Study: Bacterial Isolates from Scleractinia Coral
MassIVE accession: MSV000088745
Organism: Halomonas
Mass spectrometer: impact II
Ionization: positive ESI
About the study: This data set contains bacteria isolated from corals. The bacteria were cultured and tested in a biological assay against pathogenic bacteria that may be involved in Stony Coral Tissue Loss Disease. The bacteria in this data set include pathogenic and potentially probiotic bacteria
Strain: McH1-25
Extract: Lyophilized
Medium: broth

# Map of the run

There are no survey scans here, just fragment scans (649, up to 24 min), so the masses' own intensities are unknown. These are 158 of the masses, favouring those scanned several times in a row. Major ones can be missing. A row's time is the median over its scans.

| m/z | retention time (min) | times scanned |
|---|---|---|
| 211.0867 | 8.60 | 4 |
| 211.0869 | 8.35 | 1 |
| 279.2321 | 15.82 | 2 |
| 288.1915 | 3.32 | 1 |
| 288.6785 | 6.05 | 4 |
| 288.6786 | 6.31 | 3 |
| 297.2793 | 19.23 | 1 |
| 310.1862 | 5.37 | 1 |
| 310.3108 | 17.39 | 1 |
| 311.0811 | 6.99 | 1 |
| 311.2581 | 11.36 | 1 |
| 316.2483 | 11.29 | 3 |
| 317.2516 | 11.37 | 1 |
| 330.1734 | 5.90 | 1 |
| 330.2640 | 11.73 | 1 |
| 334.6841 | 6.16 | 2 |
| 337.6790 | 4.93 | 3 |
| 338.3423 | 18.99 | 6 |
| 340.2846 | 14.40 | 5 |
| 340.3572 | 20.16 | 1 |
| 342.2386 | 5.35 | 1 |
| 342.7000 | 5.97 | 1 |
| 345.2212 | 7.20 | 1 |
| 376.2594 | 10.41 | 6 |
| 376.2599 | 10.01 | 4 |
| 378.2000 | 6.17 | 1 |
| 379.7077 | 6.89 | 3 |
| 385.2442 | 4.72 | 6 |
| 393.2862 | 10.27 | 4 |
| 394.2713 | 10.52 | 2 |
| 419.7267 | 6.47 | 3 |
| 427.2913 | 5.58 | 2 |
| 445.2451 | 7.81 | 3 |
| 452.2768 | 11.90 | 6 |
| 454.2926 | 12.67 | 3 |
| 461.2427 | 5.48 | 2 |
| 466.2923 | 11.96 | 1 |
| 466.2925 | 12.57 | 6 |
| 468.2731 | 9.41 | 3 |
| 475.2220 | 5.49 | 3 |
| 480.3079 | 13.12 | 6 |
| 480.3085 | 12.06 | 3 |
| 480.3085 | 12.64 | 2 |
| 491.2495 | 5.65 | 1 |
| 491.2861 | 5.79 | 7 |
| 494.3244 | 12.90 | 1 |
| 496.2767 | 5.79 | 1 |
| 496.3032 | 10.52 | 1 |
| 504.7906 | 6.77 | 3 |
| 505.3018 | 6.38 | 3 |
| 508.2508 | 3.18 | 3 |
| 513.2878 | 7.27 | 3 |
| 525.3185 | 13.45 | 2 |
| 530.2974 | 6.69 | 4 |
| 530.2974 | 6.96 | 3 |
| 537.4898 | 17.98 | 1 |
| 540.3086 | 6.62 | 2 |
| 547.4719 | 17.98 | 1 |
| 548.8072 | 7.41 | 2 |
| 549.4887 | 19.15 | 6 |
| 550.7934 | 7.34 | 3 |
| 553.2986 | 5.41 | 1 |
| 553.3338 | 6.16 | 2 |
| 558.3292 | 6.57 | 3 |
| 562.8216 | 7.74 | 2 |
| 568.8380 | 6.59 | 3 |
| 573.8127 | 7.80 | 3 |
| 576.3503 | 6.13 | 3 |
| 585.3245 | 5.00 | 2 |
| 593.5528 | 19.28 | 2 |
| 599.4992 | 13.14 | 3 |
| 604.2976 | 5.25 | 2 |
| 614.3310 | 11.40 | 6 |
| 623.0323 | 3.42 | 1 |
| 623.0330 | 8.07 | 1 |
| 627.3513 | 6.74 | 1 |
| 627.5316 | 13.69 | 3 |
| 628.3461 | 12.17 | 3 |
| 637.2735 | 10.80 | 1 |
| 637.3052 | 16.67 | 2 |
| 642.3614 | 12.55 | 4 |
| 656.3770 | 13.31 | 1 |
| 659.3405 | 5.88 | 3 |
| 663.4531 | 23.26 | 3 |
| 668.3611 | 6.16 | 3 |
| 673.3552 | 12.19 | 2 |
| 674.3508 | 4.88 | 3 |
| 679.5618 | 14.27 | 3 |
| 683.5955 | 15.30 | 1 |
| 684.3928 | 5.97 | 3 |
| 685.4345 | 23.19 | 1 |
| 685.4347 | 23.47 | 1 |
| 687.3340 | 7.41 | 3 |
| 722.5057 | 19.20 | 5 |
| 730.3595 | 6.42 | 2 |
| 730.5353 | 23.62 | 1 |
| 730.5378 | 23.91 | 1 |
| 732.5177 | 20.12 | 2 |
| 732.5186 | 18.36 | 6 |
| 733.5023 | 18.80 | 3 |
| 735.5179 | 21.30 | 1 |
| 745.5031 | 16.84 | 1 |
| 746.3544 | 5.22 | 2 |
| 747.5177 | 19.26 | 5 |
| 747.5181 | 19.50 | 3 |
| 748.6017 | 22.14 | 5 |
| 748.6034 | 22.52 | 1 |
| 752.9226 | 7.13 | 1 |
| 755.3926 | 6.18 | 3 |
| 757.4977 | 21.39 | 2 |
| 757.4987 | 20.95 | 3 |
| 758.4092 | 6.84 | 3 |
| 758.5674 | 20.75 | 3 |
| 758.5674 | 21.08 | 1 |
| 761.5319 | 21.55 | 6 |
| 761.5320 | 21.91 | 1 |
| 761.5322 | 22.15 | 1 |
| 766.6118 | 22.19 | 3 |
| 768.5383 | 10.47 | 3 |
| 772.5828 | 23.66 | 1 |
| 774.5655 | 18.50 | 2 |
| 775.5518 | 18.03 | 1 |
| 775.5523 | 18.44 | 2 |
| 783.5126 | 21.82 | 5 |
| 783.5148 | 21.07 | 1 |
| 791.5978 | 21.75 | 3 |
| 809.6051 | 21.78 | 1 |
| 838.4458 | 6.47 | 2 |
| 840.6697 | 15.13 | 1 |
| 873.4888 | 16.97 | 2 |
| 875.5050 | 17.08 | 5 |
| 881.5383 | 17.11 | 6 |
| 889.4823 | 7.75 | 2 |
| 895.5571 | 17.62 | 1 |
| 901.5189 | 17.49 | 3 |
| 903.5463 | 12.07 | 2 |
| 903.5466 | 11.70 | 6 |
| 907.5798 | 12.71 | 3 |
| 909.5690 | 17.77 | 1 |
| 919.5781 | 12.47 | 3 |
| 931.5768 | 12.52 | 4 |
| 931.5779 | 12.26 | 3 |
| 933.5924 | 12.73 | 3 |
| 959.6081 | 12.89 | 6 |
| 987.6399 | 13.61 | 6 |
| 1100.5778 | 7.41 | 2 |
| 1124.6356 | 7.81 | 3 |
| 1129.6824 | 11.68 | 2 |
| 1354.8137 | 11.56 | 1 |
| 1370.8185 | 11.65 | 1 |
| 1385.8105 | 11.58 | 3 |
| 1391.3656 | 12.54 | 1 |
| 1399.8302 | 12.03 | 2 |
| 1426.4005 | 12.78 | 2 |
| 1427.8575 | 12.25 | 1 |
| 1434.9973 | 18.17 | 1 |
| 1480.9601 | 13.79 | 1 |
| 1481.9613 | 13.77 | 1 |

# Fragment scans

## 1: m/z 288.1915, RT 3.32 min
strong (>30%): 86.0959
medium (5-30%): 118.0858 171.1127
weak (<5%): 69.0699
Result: Tentatively Ile-Gly-Val, CCC(C)C(N)C(=O)NCC(=O)NC(C(=O)O)C(C)C or a related isomer (C13H25N3O4, [M+H]+). Likely class: Polypeptides.
Assigned peaks: 69.0699: C5H9+ | 86.0959: C5H12N+ | 118.0858: C5H12NO2+ (C8H14N2O2 lost) | 171.1127: C8H15N2O2+ (C5H11NO2 lost)

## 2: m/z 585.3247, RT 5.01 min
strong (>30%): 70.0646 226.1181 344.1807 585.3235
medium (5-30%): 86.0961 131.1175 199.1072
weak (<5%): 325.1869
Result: Tentatively CC(C)CC(NC(=O)C(CCC(N)=O)NC(=O)C1CCCN1C(=O)C(N)C(C)C)C(=O)NC(CCC(=O)O)C(=O)O or a related isomer (C26H44N6O9, [M+H]+).
Assigned peaks: 70.0646: C4H8N+ | 86.0961: C5H12N+ | 131.1175: C6H15N2O+ | 199.1072: C9H15N2O3+ | 226.1181: C10H16N3O3+ | 325.1869: C15H25N4O4+ | 344.1807: C15H26N3O6+ | 585.3235: C26H45N6O9+ precursor

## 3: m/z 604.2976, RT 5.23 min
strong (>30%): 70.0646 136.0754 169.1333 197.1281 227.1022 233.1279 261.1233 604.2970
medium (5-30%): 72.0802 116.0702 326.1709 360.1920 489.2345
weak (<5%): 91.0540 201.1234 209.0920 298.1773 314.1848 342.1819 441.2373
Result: Likely beta-casochemotide-1, CC(C)C(NC(=O)C1CCCN1C(=O)C(N)Cc1ccc(O)cc1)C(=O)NC(CCC(=O)O)C(=O)N1CCCC1C(=O)O or a close isomer (C29H41N5O9, [M+H]+).
Assigned peaks: 70.0646: C4H8N+ | 72.0802: C4H10N+ | 91.0540: C7H7+ | 116.0702: C5H10NO2+ | 136.0754: C8H10NO+ | 169.1333: C9H17N2O+ | 197.1281: C10H17N2O2+ | 201.1234: C9H17N2O3+ | 209.0920: C10H13N2O3+ | 227.1022: C10H15N2O4+ | 233.1279: C13H17N2O2+ | 261.1233: C14H17N2O3+ | 326.1709: C15H24N3O5+ | 360.1920: C19H26N3O4+ | 604.2970: C29H42N5O9+ precursor

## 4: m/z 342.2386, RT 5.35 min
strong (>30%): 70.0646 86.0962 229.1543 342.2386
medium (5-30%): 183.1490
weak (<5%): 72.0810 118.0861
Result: diprotin A, CCC(C)C(N)C(=O)N1CCCC1C(=O)NC(C(=O)O)C(C)CC or a close isomer (C17H31N3O4, [M+H]+). Likely class: Carboxylic acids and derivatives.
Ranked candidates for C17H31N3O4 [M+H]+: 15% diprotin A, CCC(C)C(N)C(=O)N1CCCC1C(=O)NC(C(=O)O)C(C)CC | 4% Leu-Pro-Ile, CCC(C)C(NC(=O)C1CCCN1C(=O)C(N)CC(C)C)C(=O)O | 4% Ile-Pro-Leu, CCC(C)C(N)C(=O)N1CCCC1C(=O)NC(CC(C)C)C(=O)O | 77% other
Assigned peaks: 70.0646: C4H8N+ | 72.0810: C4H10N+ | 86.0962: C5H12N+ | 118.0861: C5H12NO2+ | 183.1490: C10H19N2O+ (C7H13NO3 lost) | 229.1543: C11H21N2O3+ (C6H11NO lost) | 342.2386: C17H32N3O4+ precursor

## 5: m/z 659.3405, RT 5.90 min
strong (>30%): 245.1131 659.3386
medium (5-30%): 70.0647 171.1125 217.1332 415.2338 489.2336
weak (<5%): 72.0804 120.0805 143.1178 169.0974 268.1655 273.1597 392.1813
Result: Likely CC(NC(=O)C(N)C(C)C)C(=O)N1CCCC1C(=O)NC(Cc1ccccc1)C(=O)N1CCCC1C(=O)NC(CCC(=O)O)C(=O)O or a close isomer (C32H46N6O9, [M+H]+).
Assigned peaks: 70.0647: C4H8N+ | 120.0805: C8H10N+ | 169.0974: C8H13N2O2+ | 171.1125: C8H15N2O2+ | 217.1332: C13H17N2O+ | 415.2338: C22H31N4O4+ | 489.2336: C24H33N4O7+ (C8H14N2O2 lost) | 659.3386: C32H47N6O9+ precursor

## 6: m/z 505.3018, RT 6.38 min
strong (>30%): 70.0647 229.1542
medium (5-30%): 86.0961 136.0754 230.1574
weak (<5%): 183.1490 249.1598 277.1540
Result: Tentatively CCC(C)C(NC(=O)C1CCCN1C(=O)C(NC(=O)C(N)Cc1ccc(O)cc1)C(C)CC)C(=O)O or a related isomer (C26H40N4O6, [M+H]+).
Assigned peaks: 70.0647: C4H8N+ | 86.0961: C5H12N+ | 136.0754: C8H10NO+ | 229.1542: C11H21N2O3+ | 249.1598: C14H21N2O2+

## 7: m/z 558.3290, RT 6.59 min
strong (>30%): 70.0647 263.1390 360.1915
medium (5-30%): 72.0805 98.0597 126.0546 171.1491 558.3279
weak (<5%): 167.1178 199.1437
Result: Likely CC(C)C(N)C(=O)NC(C(=O)N1CCCC1C(=O)N1CCCC1C(=O)NC(Cc1ccccc1)C(=O)O)C(C)C or a close isomer (C29H43N5O6, [M+H]+).
Assigned peaks: 70.0647: C4H8N+ | 72.0805: C4H10N+ | 98.0597: C5H8NO+ | 126.0546: C6H8NO2+ | 171.1491: C9H19N2O+ | 263.1390: C14H19N2O3+ | 360.1915: C19H26N3O4+ (C10H18N2O2 lost) | 558.3279: C29H44N5O6+ precursor

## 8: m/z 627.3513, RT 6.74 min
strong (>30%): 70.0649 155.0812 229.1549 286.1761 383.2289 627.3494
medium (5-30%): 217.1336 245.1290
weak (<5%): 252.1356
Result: Likely Isoleucine, L-prolyl-phenylalanyl-prolylglycyl-prolyl-, CCC(C)C(NC(=O)C1CCCN1C(=O)CNC(=O)C1CCCN1C(=O)C(Cc1ccccc1)NC(=O)C1CCCN1)C(=O)O or a close isomer (C32H46N6O7, [M+H]+). Likely class: Polypeptides.
Assigned peaks: 70.0649: C4H8N+ | 155.0812: C7H11N2O2+ | 217.1336: C13H17N2O+ | 229.1549: C11H21N2O3+ | 245.1290: C14H17N2O2+ | 286.1761: C13H24N3O4+ | 383.2289: C18H31N4O5+ | 627.3494: C32H47N6O7+ precursor

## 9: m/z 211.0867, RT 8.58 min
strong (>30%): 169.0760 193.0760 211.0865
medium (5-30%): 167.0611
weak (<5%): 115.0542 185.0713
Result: Likely 1-acetyl beta carboline, CC(=O)c1nccc2c1[nH]c1ccccc12 (C13H10N2O, [M+H]+).
Ranked candidates for C13H10N2O [M+H]+: 74% 1-acetyl beta carboline, CC(=O)c1nccc2c1[nH]c1ccccc12 | 5% 1-(3H-benzo[e]benzimidazol-2-yl)ethanone, CC(=O)c1nc2c(ccc3ccccc32)[nH]1 | 21% other
Assigned peaks: 115.0542: C9H7+ (C4H4N2O lost) | 169.0760: C11H9N2+ (C2H2O lost) | 185.0713: C11H9N2O+ (C2H2 lost) | 193.0760: C13H9N2+ (H2O lost) | 211.0865: C13H11N2O+ precursor

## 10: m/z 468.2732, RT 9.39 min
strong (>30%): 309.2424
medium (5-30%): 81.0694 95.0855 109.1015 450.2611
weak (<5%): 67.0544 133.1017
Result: Tentatively the lipid LPE 16:1;O (C21H42NO8P, [M+H]+).
Assigned peaks: 81.0694: C6H9+ | 95.0855: C7H11+ | 109.1015: C8H13+ | 133.1017: C10H13+ | 309.2424: C19H33O3+ | 450.2611: C21H41NO7P+ (H2O lost)

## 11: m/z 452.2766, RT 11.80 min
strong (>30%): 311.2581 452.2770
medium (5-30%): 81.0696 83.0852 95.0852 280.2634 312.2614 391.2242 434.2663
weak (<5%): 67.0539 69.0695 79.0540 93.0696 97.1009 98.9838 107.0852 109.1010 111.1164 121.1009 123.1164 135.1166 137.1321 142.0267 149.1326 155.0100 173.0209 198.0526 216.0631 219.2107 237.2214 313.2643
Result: LPE 16:1, C21H42NO7P, [M+H]+; lysophosphatidylethanolamine by its class-specific fragments. The chain is known only by its carbons and double bonds.
Assigned peaks: 81.0696: C6H9+ | 83.0852: C6H11+ | 95.0852: C7H11+ | 97.1009: C7H13+ | 121.1009: C9H13+ | 280.2634: C18H34NO+ (C3H9O6P lost) | 311.2581: C19H35O3+ (C2H8NO4P lost) | 391.2242: C19H36O6P+ (C2H7NO lost) | 434.2663: C21H41NO6P+ (H2O lost) | 452.2770: C21H43NO7P+ precursor

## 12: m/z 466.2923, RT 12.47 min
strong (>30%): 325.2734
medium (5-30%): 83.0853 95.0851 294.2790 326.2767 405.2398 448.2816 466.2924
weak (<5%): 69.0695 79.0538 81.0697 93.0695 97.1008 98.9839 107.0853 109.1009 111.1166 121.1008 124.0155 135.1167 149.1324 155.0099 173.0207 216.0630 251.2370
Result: lysophosphatidylethanolamine; LPE 17:1; C22H44NO7P; [M+H]+.
Assigned peaks: 81.0697: C6H9+ | 83.0853: C6H11+ | 95.0851: C7H11+ | 98.9839: H4O4P+ | 216.0630: C5H15NO6P+ | 294.2790: C19H36NO+ (C3H9O6P lost) | 325.2734: C20H37O3+ (C2H8NO4P lost) | 405.2398: C20H38O6P+ (C2H7NO lost) | 448.2816: C22H43NO6P+ (H2O lost) | 466.2924: C22H45NO7P+ precursor

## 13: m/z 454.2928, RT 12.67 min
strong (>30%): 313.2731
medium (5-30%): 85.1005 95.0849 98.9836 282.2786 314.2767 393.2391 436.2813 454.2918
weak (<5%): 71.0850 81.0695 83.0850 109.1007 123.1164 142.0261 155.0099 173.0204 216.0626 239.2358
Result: Lipid: LPE 16:0 (C21H44NO7P, [M+H]+).
Assigned peaks: 71.0850: C5H11+ | 85.1005: C6H13+ | 95.0849: C7H11+ | 98.9836: H4O4P+ | 216.0626: C5H15NO6P+ | 282.2786: C18H36NO+ (C3H9O6P lost) | 313.2731: C19H37O3+ (C2H8NO4P lost) | 393.2391: C19H38O6P+ (C2H7NO lost) | 436.2813: C21H43NO6P+ (H2O lost) | 454.2918: C21H45NO7P+ precursor

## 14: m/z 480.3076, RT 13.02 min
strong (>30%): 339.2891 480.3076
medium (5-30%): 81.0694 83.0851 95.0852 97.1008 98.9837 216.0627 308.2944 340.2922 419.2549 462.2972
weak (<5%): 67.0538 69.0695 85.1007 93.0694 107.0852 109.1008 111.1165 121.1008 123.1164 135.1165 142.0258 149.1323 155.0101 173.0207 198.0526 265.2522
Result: Fragments are those of a lysophosphatidylethanolamine. Mass fits LPE 18:1, C23H46NO7P, as [M+H]+.
Assigned peaks: 81.0694: C6H9+ | 83.0851: C6H11+ | 95.0852: C7H11+ | 97.1008: C7H13+ | 98.9837: H4O4P+ | 109.1008: C8H13+ | 216.0627: C5H15NO6P+ | 308.2944: C20H38NO+ (C3H9O6P lost) | 339.2891: C21H39O3+ (C2H8NO4P lost) | 419.2549: C21H40O6P+ (C2H7NO lost) | 462.2972: C23H45NO6P+ (H2O lost) | 480.3076: C23H47NO7P+ precursor

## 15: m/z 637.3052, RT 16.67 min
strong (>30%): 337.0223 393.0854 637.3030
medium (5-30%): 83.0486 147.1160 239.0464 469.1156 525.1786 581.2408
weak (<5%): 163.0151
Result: Tentatively CC(C)(C)c1ccc(OP2(=O)OCC3(CO2)COP(=O)(Oc2ccc(C(C)(C)C)cc2C(C)(C)C)OC3)c(C(C)(C)C)c1 (C33H50O8P2, [M+H]+). Likely class: Organic phosphoric acids and derivatives.
Ranked candidates for C33H50O8P2 [M+H]+: 64% CC(C)(C)c1ccc(OP2(=O)OCC3(CO2)COP(=O)(Oc2ccc(C(C)(C)C)cc2C(C)(C)C)OC3)c(C(C)(C)C)c1 | 36% other
Assigned peaks: 83.0486: C5H7O+ | 147.1160: C11H15+ | 163.0151: C5H8O4P+ | 239.0464: C11H12O4P+ | 337.0223: C11H15O8P2+ | 393.0854: C15H23O8P2+ | 469.1156: C21H27O8P2+ (C12H24 lost) | 525.1786: C25H35O8P2+ (C8H16 lost) | 581.2408: C29H43O8P2+ (C4H8 lost) | 637.3030: C33H51O8P2+ precursor

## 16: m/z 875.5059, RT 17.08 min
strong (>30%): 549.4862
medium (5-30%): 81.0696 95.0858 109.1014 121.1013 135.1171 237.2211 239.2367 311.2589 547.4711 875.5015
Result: Tentatively CCCCCCC=CCCCCCCCC(=O)OC(COC(=O)CCCCCCCCCCCCCCC)COP(=O)(O)OCC(O)COP(=O)(O)OCC(O)CO or a related isomer (C41H80O15P2, [M+H]+). Likely class: Glycerophospholipids.
Assigned peaks: 81.0696: C6H9+ | 95.0858: C7H11+ | 109.1014: C8H13+ | 121.1013: C9H13+ | 135.1171: C10H15+ | 237.2211: C16H29O+ | 239.2367: C16H31O+ | 547.4711: C35H63O4+ | 549.4862: C35H65O4+ | 875.5015: C41H81O15P2+ precursor

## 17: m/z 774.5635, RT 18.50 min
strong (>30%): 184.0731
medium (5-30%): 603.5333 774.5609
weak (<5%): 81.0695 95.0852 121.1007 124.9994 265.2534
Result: Probably PC 34:2;O, C42H80NO9P, as [M+H]+.
Assigned peaks: 95.0852: C7H11+ | 184.0731: C5H15NO4P+ | 603.5333: C39H71O4+ (C3H10NO5P lost) | 774.5609: C42H81NO9P+ precursor

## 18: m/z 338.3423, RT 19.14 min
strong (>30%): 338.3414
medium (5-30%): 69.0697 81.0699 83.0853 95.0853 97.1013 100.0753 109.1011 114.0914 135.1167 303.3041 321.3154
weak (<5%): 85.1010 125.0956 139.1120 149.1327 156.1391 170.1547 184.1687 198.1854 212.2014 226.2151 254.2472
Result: [M+H]+ of C22H43NO. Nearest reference: FA 22:1 amide; the fit is partial. Double-bond position and branching are not determined.
Assigned peaks: 69.0697: C5H9+ | 81.0699: C6H9+ | 83.0853: C6H11+ | 85.1010: C6H13+ | 95.0853: C7H11+ | 97.1013: C7H13+ | 100.0753: C5H10NO+ | 109.1011: C8H13+ | 114.0914: C6H12NO+ | 125.0956: C8H13O+ | 135.1167: C10H15+ | 139.1120: C9H15O+ (C13H29N lost) | 149.1327: C11H17+ | 184.1687: C11H22NO+ (C11H22 lost) | 198.1854: C12H24NO+ (C10H20 lost) | 226.2151: C14H28NO+ (C8H16 lost) | 254.2472: C16H32NO+ (C6H12 lost) | 303.3041: C22H39+ (H2O + NH3 lost) | 321.3154: C22H41O+ (NH3 lost) | 338.3414: C22H44NO+ precursor

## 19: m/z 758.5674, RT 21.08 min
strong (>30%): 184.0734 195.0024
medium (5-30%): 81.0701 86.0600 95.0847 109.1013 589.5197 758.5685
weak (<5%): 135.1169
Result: Lipid: PC 34:2 (C42H80NO8P, [M+H]+). Only the total of carbons and double bonds is known.
Assigned peaks: 81.0701: C6H9+ | 86.0600: C4H8NO+ | 95.0847: C7H11+ | 109.1013: C8H13+ | 135.1169: C10H15+ | 184.0734: C5H15NO4P+ | 589.5197: C38H69O4+ (C4H12NO4P lost) | 758.5685: C42H81NO8P+ precursor

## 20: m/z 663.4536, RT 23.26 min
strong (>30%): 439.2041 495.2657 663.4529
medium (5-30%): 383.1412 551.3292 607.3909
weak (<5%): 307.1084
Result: [M+H]+, C42H63O4P, CC(C)(C)c1ccc(OP(=O)(Oc2ccc(C(C)(C)C)cc2C(C)(C)C)Oc2ccc(C(C)(C)C)cc2C(C)(C)C)c(C(C)(C)C)c1, Tris(2,4-di-tert-butylphenyl)phosphate [level 2].
Assigned peaks: 383.1412: C22H24O4P+ | 439.2041: C26H32O4P+ | 495.2657: C30H40O4P+ (C12H24 lost) | 551.3292: C34H48O4P+ (C8H16 lost) | 607.3909: C38H56O4P+ (C4H8 lost) | 663.4529: C42H64O4P+ precursor

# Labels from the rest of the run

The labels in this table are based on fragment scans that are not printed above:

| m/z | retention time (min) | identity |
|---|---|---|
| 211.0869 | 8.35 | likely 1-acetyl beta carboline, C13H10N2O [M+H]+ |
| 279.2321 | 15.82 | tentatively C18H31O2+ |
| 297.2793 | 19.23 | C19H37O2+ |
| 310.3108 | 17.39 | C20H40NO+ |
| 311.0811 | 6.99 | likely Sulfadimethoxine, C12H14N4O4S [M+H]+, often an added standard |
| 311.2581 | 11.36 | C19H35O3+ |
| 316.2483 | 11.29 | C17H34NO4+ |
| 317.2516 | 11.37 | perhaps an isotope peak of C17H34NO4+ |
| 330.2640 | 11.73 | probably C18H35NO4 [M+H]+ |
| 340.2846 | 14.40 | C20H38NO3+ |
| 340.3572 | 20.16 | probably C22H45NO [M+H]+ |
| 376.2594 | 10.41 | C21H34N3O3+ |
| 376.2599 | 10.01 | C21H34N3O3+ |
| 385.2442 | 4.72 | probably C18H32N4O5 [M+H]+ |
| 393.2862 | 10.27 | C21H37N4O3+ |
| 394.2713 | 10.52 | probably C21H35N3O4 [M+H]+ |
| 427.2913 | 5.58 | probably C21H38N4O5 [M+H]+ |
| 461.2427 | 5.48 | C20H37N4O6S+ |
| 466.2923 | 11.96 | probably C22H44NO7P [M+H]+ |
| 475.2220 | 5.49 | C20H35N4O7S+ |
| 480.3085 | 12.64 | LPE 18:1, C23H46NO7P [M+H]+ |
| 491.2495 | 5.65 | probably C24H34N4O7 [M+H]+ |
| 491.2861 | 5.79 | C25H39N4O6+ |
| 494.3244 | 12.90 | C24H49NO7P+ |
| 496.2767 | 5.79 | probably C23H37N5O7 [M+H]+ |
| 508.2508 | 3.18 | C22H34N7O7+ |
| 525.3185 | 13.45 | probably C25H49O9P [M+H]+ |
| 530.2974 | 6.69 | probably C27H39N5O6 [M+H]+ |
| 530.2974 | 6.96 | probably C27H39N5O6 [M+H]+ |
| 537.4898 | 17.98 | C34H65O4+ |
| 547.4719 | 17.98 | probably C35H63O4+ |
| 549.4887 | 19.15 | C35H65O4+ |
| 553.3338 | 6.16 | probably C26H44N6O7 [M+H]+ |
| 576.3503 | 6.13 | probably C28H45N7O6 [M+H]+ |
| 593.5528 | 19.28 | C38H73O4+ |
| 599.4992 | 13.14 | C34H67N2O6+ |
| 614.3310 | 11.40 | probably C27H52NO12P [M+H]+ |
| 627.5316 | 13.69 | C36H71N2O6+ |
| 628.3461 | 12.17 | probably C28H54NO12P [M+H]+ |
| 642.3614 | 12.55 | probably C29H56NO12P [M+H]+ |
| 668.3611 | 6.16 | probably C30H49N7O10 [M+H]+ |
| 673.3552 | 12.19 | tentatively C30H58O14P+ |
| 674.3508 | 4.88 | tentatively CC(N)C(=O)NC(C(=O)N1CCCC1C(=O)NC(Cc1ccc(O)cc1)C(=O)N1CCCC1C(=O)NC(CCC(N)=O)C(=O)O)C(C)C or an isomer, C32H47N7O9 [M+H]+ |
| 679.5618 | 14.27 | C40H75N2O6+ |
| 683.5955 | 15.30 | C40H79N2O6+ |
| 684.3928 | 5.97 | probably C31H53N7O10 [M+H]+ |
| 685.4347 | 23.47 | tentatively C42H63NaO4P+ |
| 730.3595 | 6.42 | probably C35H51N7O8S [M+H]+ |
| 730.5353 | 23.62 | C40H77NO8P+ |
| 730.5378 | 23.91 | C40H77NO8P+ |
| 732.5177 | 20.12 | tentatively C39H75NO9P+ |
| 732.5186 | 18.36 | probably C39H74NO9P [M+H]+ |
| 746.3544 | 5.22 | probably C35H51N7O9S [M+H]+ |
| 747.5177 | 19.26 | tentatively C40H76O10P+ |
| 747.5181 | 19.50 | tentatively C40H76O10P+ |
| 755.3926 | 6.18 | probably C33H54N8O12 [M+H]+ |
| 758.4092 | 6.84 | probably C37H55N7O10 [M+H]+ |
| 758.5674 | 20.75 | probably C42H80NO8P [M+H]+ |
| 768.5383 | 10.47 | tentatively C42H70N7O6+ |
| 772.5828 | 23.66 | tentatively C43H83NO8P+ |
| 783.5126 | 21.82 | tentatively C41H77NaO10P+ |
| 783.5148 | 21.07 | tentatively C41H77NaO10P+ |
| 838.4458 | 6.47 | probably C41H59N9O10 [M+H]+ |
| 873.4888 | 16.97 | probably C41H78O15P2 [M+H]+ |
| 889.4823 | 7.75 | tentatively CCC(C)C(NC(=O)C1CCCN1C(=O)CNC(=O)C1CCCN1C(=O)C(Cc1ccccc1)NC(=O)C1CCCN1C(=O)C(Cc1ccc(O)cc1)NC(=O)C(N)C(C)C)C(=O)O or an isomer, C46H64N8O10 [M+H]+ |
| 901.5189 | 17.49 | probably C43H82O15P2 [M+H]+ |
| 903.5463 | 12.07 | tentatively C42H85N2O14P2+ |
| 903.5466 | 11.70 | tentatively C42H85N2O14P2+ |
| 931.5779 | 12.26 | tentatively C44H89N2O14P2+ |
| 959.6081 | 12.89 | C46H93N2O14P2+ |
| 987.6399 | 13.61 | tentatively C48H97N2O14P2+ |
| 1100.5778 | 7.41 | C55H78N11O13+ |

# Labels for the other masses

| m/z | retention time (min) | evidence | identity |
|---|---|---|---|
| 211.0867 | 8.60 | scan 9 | likely 1-acetyl beta carboline, C13H10N2O [M+H]+ |
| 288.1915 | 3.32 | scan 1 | tentatively Ile-Gly-Val or an isomer, C13H25N3O4 [M+H]+ |
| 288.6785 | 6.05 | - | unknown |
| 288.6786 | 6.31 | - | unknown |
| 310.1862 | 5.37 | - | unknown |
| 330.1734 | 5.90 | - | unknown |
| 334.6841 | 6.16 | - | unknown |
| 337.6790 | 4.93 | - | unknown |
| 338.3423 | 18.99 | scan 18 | tentatively FA 22:1 amide or an isomer, C22H43NO [M+H]+, usually a lab contaminant |
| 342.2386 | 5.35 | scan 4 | diprotin A or an isomer, C17H31N3O4 [M+H]+ |
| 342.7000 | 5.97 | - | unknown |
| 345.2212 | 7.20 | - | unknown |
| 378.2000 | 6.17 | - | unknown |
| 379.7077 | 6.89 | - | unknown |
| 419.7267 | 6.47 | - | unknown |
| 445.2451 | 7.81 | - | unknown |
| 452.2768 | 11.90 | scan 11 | LPE 16:1, C21H42NO7P [M+H]+ |
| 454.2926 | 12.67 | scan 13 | LPE 16:0, C21H44NO7P [M+H]+ |
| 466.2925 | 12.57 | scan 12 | LPE 17:1, C22H44NO7P [M+H]+ |
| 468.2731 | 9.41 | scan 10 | tentatively LPE 16:1;O, C21H42NO8P [M+H]+ |
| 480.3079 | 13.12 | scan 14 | LPE 18:1, C23H46NO7P [M+H]+ |
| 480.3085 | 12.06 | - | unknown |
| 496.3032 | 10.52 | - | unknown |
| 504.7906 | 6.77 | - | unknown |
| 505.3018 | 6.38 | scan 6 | tentatively CCC(C)C(NC(=O)C1CCCN1C(=O)C(NC(=O)C(N)Cc1ccc(O)cc1)C(C)CC)C(=O)O or an isomer, C26H40N4O6 [M+H]+ |
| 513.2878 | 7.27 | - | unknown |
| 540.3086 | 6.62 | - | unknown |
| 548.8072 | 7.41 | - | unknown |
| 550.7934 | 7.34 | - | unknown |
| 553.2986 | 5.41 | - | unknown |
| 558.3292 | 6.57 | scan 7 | likely CC(C)C(N)C(=O)NC(C(=O)N1CCCC1C(=O)N1CCCC1C(=O)NC(Cc1ccccc1)C(=O)O)C(C)C or an isomer, C29H43N5O6 [M+H]+ |
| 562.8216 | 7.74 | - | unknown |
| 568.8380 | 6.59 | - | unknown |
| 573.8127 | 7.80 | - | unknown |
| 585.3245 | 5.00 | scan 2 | tentatively CC(C)CC(NC(=O)C(CCC(N)=O)NC(=O)C1CCCN1C(=O)C(N)C(C)C)C(=O)NC(CCC(=O)O)C(=O)O or an isomer, C26H44N6O9 [M+H]+ |
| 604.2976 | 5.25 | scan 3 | likely beta-casochemotide-1 or an isomer, C29H41N5O9 [M+H]+ |
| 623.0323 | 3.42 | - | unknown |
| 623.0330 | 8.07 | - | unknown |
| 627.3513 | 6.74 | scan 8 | likely Isoleucine, L-prolyl-phenylalanyl-prolylglycyl-prolyl- or an isomer, C32H46N6O7 [M+H]+ |
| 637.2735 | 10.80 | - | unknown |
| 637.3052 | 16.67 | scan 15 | tentatively CC(C)(C)c1ccc(OP2(=O)OCC3(CO2)COP(=O)(Oc2ccc(C(C)(C)C)cc2C(C)(C)C)OC3)c(C(C)(C)C)c1, C33H50O8P2 [M+H]+, usually a lab contaminant |
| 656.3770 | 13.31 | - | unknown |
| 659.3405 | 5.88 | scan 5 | likely CC(NC(=O)C(N)C(C)C)C(=O)N1CCCC1C(=O)NC(Cc1ccccc1)C(=O)N1CCCC1C(=O)NC(CCC(=O)O)C(=O)O or an isomer, C32H46N6O9 [M+H]+ |
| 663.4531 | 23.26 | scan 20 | putatively Tris(2,4-di-tert-butylphenyl)phosphate, C42H63O4P [M+H]+, usually a lab contaminant |
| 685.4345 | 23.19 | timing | probably [M+Na]+ of the molecule that gives 663.4531 (putatively Tris(2,4-di-tert-butylphenyl)phosphate), usually a lab contaminant |
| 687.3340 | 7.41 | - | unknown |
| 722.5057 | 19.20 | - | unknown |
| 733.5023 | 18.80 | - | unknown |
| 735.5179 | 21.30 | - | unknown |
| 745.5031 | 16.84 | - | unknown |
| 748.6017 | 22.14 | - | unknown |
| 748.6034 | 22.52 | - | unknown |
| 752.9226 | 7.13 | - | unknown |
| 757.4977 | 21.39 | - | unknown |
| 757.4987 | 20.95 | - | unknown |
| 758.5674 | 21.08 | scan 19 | PC 34:2, C42H80NO8P [M+H]+ |
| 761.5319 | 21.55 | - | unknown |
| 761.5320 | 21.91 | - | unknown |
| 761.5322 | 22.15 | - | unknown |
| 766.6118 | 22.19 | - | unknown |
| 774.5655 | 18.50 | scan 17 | likely PC 34:2;O, C42H80NO9P [M+H]+ |
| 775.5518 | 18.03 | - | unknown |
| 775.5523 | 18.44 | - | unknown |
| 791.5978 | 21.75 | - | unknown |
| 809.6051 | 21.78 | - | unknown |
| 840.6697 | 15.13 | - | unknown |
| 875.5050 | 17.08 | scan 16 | tentatively CCCCCCC=CCCCCCCCC(=O)OC(COC(=O)CCCCCCCCCCCCCCC)COP(=O)(O)OCC(O)COP(=O)(O)OCC(O)CO or an isomer, C41H80O15P2 [M+H]+ |
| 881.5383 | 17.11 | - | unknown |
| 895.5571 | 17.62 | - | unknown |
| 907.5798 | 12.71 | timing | probably [2M+H]+ of the molecule that gives 454.2926 (LPE 16:0) |
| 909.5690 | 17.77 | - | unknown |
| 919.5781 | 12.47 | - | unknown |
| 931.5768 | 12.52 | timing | probably [2M+H]+ of the molecule that gives 466.2925 (LPE 17:1) |
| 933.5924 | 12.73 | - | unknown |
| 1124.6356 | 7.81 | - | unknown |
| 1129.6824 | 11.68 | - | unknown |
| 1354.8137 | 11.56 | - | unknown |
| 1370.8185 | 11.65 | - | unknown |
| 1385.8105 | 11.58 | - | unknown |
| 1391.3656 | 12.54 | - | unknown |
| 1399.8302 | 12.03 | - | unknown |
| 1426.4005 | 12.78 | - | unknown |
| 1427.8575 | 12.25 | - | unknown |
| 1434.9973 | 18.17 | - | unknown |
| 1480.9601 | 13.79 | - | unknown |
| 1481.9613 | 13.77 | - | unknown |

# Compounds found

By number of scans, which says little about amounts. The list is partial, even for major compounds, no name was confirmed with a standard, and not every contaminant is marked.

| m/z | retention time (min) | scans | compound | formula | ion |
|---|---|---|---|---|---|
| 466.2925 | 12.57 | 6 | LPE 17:1 | C22H44NO7P | [M+H]+ |
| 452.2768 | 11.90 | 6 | LPE 16:1 | C21H42NO7P | [M+H]+ |
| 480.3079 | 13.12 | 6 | LPE 18:1 | C23H46NO7P | [M+H]+ |
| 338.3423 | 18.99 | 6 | tentatively FA 22:1 amide or an isomer, usually a lab contaminant | C22H43NO | [M+H]+ |
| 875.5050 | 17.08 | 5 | tentatively CCCCCCC=CCCCCCCCC(=O)OC(COC(=O)CCCCCCCCCCCCCCC)COP(=O)(O)OCC(O)COP(=O)(O)OCC(O)CO or an isomer | C41H80O15P2 | [M+H]+ |
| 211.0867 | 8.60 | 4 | likely 1-acetyl beta carboline | C13H10N2O | [M+H]+ |
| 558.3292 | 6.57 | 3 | likely CC(C)C(N)C(=O)NC(C(=O)N1CCCC1C(=O)N1CCCC1C(=O)NC(Cc1ccccc1)C(=O)O)C(C)C or an isomer | C29H43N5O6 | [M+H]+ |
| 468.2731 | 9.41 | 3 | tentatively LPE 16:1;O | C21H42NO8P | [M+H]+ |
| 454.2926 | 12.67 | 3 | LPE 16:0 | C21H44NO7P | [M+H]+ |
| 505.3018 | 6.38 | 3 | tentatively CCC(C)C(NC(=O)C1CCCN1C(=O)C(NC(=O)C(N)Cc1ccc(O)cc1)C(C)CC)C(=O)O or an isomer | C26H40N4O6 | [M+H]+ |
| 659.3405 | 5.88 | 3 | likely CC(NC(=O)C(N)C(C)C)C(=O)N1CCCC1C(=O)NC(Cc1ccccc1)C(=O)N1CCCC1C(=O)NC(CCC(=O)O)C(=O)O or an isomer | C32H46N6O9 | [M+H]+ |
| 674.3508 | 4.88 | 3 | tentatively CC(N)C(=O)NC(C(=O)N1CCCC1C(=O)NC(Cc1ccc(O)cc1)C(=O)N1CCCC1C(=O)NC(CCC(N)=O)C(=O)O)C(C)C or an isomer | C32H47N7O9 | [M+H]+ |
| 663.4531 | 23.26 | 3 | putatively Tris(2,4-di-tert-butylphenyl)phosphate, usually a lab contaminant | C42H63O4P | [M+H]+ |
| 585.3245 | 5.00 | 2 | tentatively CC(C)CC(NC(=O)C(CCC(N)=O)NC(=O)C1CCCN1C(=O)C(N)C(C)C)C(=O)NC(CCC(=O)O)C(=O)O or an isomer | C26H44N6O9 | [M+H]+ |
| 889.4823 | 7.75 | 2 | tentatively CCC(C)C(NC(=O)C1CCCN1C(=O)CNC(=O)C1CCCN1C(=O)C(Cc1ccccc1)NC(=O)C1CCCN1C(=O)C(Cc1ccc(O)cc1)NC(=O)C(N)C(C)C)C(=O)O or an isomer | C46H64N8O10 | [M+H]+ |
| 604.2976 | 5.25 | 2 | likely beta-casochemotide-1 or an isomer | C29H41N5O9 | [M+H]+ |
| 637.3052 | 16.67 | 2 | tentatively CC(C)(C)c1ccc(OP2(=O)OCC3(CO2)COP(=O)(Oc2ccc(C(C)(C)C)cc2C(C)(C)C)OC3)c(C(C)(C)C)c1, usually a lab contaminant | C33H50O8P2 | [M+H]+ |
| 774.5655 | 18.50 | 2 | likely PC 34:2;O | C42H80NO9P | [M+H]+ |
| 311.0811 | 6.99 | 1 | likely Sulfadimethoxine, often an added standard | C12H14N4O4S | [M+H]+ |
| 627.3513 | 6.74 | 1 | likely Isoleucine, L-prolyl-phenylalanyl-prolylglycyl-prolyl- or an isomer | C32H46N6O7 | [M+H]+ |
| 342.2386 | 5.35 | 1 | diprotin A or an isomer | C17H31N3O4 | [M+H]+ |
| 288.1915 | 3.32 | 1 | tentatively Ile-Gly-Val or an isomer | C13H25N3O4 | [M+H]+ |
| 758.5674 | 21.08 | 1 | PC 34:2 | C42H80NO8P | [M+H]+ |